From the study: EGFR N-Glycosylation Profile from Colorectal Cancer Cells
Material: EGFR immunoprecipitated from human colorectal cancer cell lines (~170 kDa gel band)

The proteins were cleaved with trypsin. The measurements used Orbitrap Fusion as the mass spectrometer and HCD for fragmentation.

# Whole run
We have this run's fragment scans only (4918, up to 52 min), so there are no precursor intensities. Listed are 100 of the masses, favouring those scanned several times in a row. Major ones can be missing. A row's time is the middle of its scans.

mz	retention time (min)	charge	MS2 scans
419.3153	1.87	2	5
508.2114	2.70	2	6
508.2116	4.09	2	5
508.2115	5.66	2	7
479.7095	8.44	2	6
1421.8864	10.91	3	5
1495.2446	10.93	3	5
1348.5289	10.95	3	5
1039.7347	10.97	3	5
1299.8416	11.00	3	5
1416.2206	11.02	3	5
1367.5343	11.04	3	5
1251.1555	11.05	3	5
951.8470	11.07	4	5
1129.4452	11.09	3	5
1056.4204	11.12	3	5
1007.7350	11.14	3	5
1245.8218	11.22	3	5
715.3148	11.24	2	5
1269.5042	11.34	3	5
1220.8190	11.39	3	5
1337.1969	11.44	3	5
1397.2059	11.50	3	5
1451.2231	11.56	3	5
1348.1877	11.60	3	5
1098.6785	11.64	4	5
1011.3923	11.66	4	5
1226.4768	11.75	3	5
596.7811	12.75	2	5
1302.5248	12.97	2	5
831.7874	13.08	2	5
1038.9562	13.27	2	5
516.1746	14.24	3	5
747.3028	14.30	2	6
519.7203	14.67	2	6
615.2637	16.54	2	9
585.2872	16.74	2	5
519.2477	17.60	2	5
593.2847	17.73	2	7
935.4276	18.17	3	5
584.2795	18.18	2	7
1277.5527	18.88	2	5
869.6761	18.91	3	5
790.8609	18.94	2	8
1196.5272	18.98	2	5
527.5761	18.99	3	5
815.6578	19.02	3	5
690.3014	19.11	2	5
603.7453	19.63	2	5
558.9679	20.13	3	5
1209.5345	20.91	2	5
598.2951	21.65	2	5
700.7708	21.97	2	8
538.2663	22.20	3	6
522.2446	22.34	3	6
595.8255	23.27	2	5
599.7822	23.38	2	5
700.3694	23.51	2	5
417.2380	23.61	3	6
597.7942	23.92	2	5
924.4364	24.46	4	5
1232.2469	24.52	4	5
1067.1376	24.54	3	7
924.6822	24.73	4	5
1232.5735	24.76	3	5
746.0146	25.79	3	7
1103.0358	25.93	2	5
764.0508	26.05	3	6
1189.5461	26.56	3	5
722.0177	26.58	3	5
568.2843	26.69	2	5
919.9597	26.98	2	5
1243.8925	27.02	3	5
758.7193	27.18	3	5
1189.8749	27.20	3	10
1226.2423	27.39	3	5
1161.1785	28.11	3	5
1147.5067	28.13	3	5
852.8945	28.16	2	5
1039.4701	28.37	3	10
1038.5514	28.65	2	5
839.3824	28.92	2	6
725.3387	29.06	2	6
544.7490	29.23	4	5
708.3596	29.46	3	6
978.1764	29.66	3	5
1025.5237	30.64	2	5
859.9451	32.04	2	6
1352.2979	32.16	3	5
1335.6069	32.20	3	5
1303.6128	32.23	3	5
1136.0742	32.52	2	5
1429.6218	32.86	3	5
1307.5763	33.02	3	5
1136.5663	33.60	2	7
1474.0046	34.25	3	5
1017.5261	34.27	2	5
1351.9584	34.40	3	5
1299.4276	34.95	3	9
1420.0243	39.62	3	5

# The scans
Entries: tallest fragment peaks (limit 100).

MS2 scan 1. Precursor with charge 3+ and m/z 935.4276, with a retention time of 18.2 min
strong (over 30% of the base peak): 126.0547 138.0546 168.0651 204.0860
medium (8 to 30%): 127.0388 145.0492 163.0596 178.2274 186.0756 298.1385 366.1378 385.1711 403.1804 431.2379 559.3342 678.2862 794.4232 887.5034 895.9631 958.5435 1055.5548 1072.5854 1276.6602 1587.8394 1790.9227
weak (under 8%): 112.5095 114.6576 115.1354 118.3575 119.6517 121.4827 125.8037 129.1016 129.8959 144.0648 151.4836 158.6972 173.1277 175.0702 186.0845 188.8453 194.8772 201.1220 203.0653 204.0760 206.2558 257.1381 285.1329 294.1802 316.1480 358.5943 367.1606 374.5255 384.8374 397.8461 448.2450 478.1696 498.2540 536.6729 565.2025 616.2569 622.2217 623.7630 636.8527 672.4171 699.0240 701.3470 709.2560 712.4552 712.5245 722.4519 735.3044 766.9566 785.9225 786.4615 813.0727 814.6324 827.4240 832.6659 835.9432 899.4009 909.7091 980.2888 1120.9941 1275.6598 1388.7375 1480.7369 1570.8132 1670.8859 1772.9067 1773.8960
Labelled peaks: 294.1802 y2 +FK | 431.2379 y3 +H | 559.3342 y4 +K | 672.4171 y5 +I | 786.4615 y6 +N | 887.5034 y7 +T | 958.5435 y8 +A | 1072.5854 y9 +N | 636.8527 y11^2 +SI | 203.0653 b2 +DS | 316.1480 b3 +L | 403.1804 b4 +S | 701.3470 b7 +INA | 129.1016 y1-H2O | 1055.5548 y9-NH3 | 298.1385 b3-H2O | 385.1711 b4-H2O | 498.2540 b5-H2O | 899.4009 b9-NH3 | 1276.6602 b12-H2O | 175.0702 a2 | 138.0546 HexNAc fragment oxonium | 144.0648 HexNAc fragment oxonium | 168.0651 HexNAc-2H2O oxonium | 186.0756 HexNAc-H2O oxonium | 204.0860 HexNAc oxonium | 366.1378 HexHexNAc oxonium | 794.4232 Y0^2 | 895.9631 Y1^2 | 1587.8394 Y0 | 1790.9227 Y1 | 173.1277 SL-CO internal | 186.0845 NA internal | 201.1220 SL internal | 257.1381 HF-CO internal | 285.1329 HF internal
Putative peptide: DSLSIN[Glycan:HexNAc2Hex5]ATNIKHFK
Probability correct: 0.90
Other contenders: none close

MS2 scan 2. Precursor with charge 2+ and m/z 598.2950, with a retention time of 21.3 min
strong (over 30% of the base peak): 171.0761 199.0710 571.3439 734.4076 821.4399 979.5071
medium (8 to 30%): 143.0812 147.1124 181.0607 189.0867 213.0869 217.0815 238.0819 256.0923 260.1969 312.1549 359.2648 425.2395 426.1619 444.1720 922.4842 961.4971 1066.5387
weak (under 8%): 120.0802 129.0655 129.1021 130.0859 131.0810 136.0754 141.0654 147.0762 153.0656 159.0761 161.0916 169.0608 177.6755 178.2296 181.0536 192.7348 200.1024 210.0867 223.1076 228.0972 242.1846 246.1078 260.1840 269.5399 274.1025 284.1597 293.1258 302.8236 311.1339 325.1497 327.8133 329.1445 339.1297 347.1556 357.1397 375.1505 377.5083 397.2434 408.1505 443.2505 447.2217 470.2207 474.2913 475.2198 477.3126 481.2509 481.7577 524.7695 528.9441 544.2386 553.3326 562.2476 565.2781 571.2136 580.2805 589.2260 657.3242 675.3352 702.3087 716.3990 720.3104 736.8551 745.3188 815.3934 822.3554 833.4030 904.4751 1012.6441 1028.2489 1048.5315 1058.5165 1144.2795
Labelled peaks: 147.1124 y1 +K | 260.1969 y2 +L | 359.2648 y3 +V | 474.2913 y4 +D | 571.3439 y5 +P | 734.4076 y6 +Y | 821.4399 y7 +S | 922.4842 y8 +T | 979.5071 y9 +G | 1066.5387 y10 +S | 217.0815 b2 +[Acetyl]-SS | 274.1025 b3 +G | 375.1505 b4 +T | 129.1021 y1-H2O | 130.0859 y1-NH3 | 242.1846 y2-H2O | 553.3326 y5-H2O | 716.3990 y6-H2O | 904.4751 y8-H2O | 961.4971 y9-H2O | 481.2509 y9-H2O^2 | 1048.5315 y10-H2O | 524.7695 y10-H2O^2 | 199.0710 b2-H2O | 256.0923 b3-H2O | 357.1397 b4-H2O | 444.1720 b5-H2O | 189.0867 a2 | 246.1078 a3 | 347.1556 a4 | 131.0810 GT-CO internal | 141.0654 GT-H2O internal | 159.0761 GT internal | 213.0869 PD internal | 312.1549 PDV internal | 425.2395 PDVL internal | 475.2198 YPDV internal | 136.0754 immonium Y
Putative peptide: [Acetyl]-SSGTSYPDVLK
Probability correct: 0.85
Other contenders: none close

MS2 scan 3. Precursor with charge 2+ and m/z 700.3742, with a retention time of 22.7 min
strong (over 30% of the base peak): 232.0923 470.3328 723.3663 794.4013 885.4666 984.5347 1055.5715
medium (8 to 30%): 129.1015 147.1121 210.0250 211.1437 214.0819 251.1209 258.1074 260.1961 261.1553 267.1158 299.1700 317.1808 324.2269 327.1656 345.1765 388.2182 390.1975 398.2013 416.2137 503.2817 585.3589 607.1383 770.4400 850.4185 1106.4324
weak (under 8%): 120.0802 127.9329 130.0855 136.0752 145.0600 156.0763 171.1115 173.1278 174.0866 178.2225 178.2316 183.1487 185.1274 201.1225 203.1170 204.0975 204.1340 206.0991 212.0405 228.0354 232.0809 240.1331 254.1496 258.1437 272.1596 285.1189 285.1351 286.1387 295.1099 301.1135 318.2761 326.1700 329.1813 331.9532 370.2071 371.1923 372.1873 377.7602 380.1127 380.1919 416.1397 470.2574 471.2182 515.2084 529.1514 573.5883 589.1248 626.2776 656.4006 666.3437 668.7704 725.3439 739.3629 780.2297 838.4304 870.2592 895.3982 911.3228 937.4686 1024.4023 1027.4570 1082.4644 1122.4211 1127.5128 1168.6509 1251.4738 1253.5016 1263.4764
Labelled peaks: 147.1121 y1 +K | 260.1961 y2 +L | 470.3328 y4 +PI | 585.3589 y5 +D | 656.4006 y6 +A | 770.4400 y7 +N | 885.4666 y8 +D | 984.5347 y9 +V | 1055.5715 y10 +A | 1168.6509 y11 +L | 145.0600 b2 +SG | 232.0923 b3 +S | 345.1765 b4 +L | 416.2137 b5 +A | 129.1015 y1-H2O | 130.0855 y1-NH3 | 214.0819 b3-H2O | 327.1656 b4-H2O | 398.2013 b5-H2O | 204.0975 a3 | 317.1808 a4 | 388.2182 a5 | 171.1115 AV internal | 173.1278 SL-CO internal | 183.1487 PI-CO internal | 185.1274 LA internal | 201.1225 SL internal | 211.1437 PI internal | 240.1331 GSL-H2O internal | 254.1496 SLA-H2O internal | 258.1437 GSL internal | 272.1596 SLA internal | 286.1387 AVD internal | 301.1135 DNA internal | 324.2269 PIL internal | 326.1700 DPI internal | 329.1813 GSLA internal | 416.1397 DNAD internal
Putative peptide: SGSLAVDNADPILK
Probability correct: 0.99
Other contenders: none close

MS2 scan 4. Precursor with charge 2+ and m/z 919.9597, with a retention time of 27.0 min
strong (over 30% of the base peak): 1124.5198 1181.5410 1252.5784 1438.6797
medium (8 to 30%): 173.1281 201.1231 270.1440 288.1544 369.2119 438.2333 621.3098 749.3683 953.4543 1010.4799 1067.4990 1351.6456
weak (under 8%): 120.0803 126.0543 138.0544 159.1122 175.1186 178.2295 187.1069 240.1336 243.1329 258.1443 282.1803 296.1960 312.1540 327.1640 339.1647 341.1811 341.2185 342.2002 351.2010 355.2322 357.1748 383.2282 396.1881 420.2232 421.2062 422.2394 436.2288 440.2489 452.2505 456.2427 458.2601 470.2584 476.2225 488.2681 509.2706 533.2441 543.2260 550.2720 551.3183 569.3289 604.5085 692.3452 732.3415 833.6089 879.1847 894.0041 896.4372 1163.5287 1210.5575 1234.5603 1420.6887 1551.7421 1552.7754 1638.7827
Labelled peaks: 175.1186 y1 +R | 436.2288 y4 +FGG | 550.2720 y6 +GG | 621.3098 y7 +A | 692.3452 y8 +A | 749.3683 y9 +G | 896.4372 y10 +F | 953.4543 y11 +G | 1010.4799 y12 +G | 1067.4990 y13 +G | 1124.5198 y14 +G | 1181.5410 y15 +G | 1252.5784 y16 +A | 1351.6456 y17 +V | 1438.6797 y18 +S | 1638.7827 y20 +SI | 201.1231 b2 +SI | 288.1544 b3 +S | 488.2681 b5 +IS | 476.2225 y5-NH3 | 533.2441 y6-NH3 | 732.3415 y9-NH3 | 270.1440 b3-H2O | 383.2282 b4-H2O | 470.2584 b5-H2O | 569.3289 b6-H2O | 173.1281 a2 | 159.1122 SV-CO internal | 187.1069 SV internal | 240.1336 SVA-H2O internal | 258.1443 SVA internal | 120.0803 immonium F
Putative peptide: SISISVAGGGGGFGAAGGFGGR
Probability correct: 0.99
Other contenders: none close

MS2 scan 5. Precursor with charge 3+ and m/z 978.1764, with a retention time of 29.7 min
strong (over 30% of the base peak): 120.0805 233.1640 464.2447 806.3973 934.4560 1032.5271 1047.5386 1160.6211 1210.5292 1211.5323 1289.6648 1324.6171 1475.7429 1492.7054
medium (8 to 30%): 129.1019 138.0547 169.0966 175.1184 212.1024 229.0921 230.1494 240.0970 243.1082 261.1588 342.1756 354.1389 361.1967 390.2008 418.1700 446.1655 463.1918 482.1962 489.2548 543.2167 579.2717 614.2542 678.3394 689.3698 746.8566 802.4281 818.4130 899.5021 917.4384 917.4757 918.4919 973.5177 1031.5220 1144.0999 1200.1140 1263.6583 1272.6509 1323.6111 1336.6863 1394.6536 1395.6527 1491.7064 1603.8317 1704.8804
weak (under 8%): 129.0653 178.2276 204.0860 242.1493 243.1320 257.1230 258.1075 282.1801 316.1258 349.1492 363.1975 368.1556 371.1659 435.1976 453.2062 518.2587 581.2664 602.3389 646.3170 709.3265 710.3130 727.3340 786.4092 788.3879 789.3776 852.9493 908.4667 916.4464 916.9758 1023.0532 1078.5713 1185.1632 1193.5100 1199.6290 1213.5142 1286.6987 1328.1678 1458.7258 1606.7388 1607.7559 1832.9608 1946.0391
Labelled peaks: 175.1184 y1 +R | 363.1975 y3 +ST | 464.2447 y4 +T | 579.2717 y5 +D | 678.3394 y6 +V | 806.3973 y7 +Q | 934.4560 y8 +Q | 1047.5386 y9 +L | 1160.6211 y10 +L | 1289.6648 y11 +E | 1475.7429 y12 +W | 1603.8317 y13 +K | 802.4281 y13^2 | 1704.8804 y14 +T | 852.9493 y14^2 | 916.9758 y15^2 +Q | 1946.0391 y16 +L | 973.5177 y16^2 | 1023.0532 y17^2 +V | 1144.0999 y19^2 +NQ | 1336.6863 y22^2 +EQQ | 261.1588 b2 +FL | 390.2008 b3 +E | 518.2587 b4 +Q | 646.3170 b5 +Q | 788.3879 y7-H2O | 789.3776 y7-NH3 | 916.4464 y8-H2O | 1458.7258 y12-NH3 | 908.4667 y15-NH3^2 | 1078.5713 y18-NH3^2 | 1328.1678 y22-NH3^2 | 233.1640 a2 | 230.1494 TK internal | 240.0970 EQ-H2O internal | 242.1493 LQ internal | 243.1082 QN internal | 243.1320 LE internal | 257.1230 QQ internal | 258.1075 EQ internal | 316.1258 WE internal | 342.1756 NQV internal | 371.1659 QQN internal | 120.0805 immonium F | 917.4757 y15^2 M+1
Putative peptide: FLEQQNQVLQTKWELLQQVDTSTR
Probability correct: 0.99
Other contenders: none close

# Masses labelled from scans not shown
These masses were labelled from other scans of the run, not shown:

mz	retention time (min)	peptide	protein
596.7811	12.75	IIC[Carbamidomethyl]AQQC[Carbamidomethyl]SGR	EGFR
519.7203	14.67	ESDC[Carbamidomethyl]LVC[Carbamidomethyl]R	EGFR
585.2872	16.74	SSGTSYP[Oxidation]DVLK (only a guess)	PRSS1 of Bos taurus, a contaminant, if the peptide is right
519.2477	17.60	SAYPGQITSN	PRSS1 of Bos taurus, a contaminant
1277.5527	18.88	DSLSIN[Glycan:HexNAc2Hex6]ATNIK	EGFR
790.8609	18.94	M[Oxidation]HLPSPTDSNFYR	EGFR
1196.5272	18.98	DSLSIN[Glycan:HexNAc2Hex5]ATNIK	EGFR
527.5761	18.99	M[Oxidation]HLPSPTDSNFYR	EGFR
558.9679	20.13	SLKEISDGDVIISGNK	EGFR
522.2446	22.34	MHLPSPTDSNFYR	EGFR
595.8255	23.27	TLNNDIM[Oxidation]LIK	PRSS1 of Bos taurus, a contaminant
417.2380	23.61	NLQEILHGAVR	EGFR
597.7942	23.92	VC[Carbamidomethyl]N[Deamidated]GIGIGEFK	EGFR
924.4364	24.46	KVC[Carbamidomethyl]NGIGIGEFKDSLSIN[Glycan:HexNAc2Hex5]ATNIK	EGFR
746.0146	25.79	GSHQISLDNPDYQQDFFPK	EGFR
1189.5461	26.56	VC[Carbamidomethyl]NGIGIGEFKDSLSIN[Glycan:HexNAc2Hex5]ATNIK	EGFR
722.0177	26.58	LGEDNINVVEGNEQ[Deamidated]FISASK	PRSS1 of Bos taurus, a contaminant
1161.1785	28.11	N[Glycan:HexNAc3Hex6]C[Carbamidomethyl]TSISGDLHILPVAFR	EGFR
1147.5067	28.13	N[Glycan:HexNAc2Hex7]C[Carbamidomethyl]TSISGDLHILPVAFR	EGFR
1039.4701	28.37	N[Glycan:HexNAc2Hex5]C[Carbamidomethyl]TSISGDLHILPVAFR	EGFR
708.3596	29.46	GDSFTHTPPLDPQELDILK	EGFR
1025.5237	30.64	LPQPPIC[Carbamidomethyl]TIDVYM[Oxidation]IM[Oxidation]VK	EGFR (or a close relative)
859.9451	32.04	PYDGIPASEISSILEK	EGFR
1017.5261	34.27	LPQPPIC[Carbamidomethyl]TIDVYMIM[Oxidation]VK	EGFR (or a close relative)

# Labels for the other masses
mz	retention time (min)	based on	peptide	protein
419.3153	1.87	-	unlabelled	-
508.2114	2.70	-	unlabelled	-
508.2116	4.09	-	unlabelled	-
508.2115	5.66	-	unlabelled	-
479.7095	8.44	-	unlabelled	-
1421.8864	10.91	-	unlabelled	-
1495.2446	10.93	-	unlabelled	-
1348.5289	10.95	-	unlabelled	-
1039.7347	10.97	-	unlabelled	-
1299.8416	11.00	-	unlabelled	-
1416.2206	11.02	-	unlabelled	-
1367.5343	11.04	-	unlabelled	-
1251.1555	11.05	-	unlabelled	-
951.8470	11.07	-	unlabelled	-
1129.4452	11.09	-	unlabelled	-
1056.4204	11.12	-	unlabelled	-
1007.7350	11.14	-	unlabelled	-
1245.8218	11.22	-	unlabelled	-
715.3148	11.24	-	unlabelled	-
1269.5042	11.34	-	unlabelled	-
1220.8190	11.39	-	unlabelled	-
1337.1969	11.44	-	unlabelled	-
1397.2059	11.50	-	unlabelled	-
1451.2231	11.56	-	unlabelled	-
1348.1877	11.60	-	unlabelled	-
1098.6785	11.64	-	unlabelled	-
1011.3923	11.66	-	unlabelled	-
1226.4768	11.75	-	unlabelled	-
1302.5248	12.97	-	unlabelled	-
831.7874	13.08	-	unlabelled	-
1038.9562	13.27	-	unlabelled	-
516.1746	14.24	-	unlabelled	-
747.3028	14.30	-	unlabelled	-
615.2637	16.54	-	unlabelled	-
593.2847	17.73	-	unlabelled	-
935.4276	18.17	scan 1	DSLSIN[Glycan:HexNAc2Hex5]ATNIKHFK	EGFR
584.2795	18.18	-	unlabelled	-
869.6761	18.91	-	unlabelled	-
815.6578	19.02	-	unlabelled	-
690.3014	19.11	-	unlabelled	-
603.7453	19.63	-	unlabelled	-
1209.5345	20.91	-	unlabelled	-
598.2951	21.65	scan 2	[Acetyl]-SSGTSYPDVLK	PRSS1 of Bos taurus, a contaminant
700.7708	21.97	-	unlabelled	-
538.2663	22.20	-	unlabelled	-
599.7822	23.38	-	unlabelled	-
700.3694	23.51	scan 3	SGSLAVDNADPILK	AGL
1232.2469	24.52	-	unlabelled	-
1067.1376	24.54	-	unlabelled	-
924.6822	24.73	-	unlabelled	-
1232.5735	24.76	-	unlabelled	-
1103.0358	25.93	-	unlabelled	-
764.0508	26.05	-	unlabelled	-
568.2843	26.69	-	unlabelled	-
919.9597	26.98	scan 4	SISISVAGGGGGFGAAGGFGGR	KRT2 (or a close relative), a contaminant
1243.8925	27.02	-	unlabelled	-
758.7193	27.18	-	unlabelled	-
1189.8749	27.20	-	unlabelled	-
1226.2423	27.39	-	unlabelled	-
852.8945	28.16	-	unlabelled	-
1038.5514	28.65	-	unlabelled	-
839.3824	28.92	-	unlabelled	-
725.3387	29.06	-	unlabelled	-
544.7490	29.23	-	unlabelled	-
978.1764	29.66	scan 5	FLEQQNQVLQTKWELLQQVDTSTR	KRT1 (or a close relative), a contaminant
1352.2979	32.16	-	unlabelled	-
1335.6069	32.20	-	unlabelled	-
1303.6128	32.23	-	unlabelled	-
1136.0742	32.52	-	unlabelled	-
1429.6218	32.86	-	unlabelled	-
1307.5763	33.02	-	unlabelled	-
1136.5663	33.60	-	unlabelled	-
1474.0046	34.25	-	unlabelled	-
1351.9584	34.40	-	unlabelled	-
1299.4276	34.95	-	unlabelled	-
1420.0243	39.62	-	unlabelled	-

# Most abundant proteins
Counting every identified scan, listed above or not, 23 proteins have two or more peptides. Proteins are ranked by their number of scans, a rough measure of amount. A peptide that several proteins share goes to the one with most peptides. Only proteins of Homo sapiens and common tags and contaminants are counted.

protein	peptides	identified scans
Epidermal growth factor receptor (EGFR, P00533)	131	452
Serine protease 1 (PRSS1, P00760, Bos taurus), a common contaminant	66	241
Glycogen debranching enzyme (AGL, P35573)	53	63
Keratin, type II cytoskeletal 1 (KRT1, P04264), a common contaminant	38	55
Keratin, type I cytoskeletal 10 (KRT10, P13645), a common contaminant	22	29
Keratin, type II cytoskeletal 2 epidermal (KRT2, P35908), a common contaminant	22	29
Alpha-2-macroglobulin (A2M, Q7SIH1, Bos taurus), a common contaminant	16	20
Keratin, type I cytoskeletal 9 (KRT9, P35527), a common contaminant	11	18
Clathrin heavy chain 1 (CLTC, Q00610)	10	11
Eukaryotic translation initiation factor 3 subunit A (EIF3A, Q14152)	10	10
Albumin (ALB, P02769, Bos taurus), a common contaminant	9	9
Hemoglobin subunit gamma-2 (HBG2, P69892)	5	5
Bifunctional glutamate/proline--tRNA ligase (EPRS1, P07814)	5	5
Ubiquitin-ribosomal protein eL40 fusion protein (UBA52, P62987) (or a close relative)	4	4
Hemoglobin subunit beta (HBB, P68871)	3	3
Protein diaphanous homolog 1 (DIAPH1, O60610)	2	2
Stress-70 protein, mitochondrial (HSPA9, P38646)	2	2
Hemoglobin subunit alpha (HBA1, P69905)	2	2
Keratin, type I cytoskeletal 14 (KRT14, P02533), a common contaminant	2	2
Dermcidin (DCD, P81605), a common contaminant	2	2
Microtubule-associated protein 4 (MAP4, P27816)	2	2
Trinucleotide repeat-containing gene 6B protein (TNRC6B, Q9UPQ9)	2	2
Glycogen phosphorylase, muscle form (PYGM, P11217)	2	2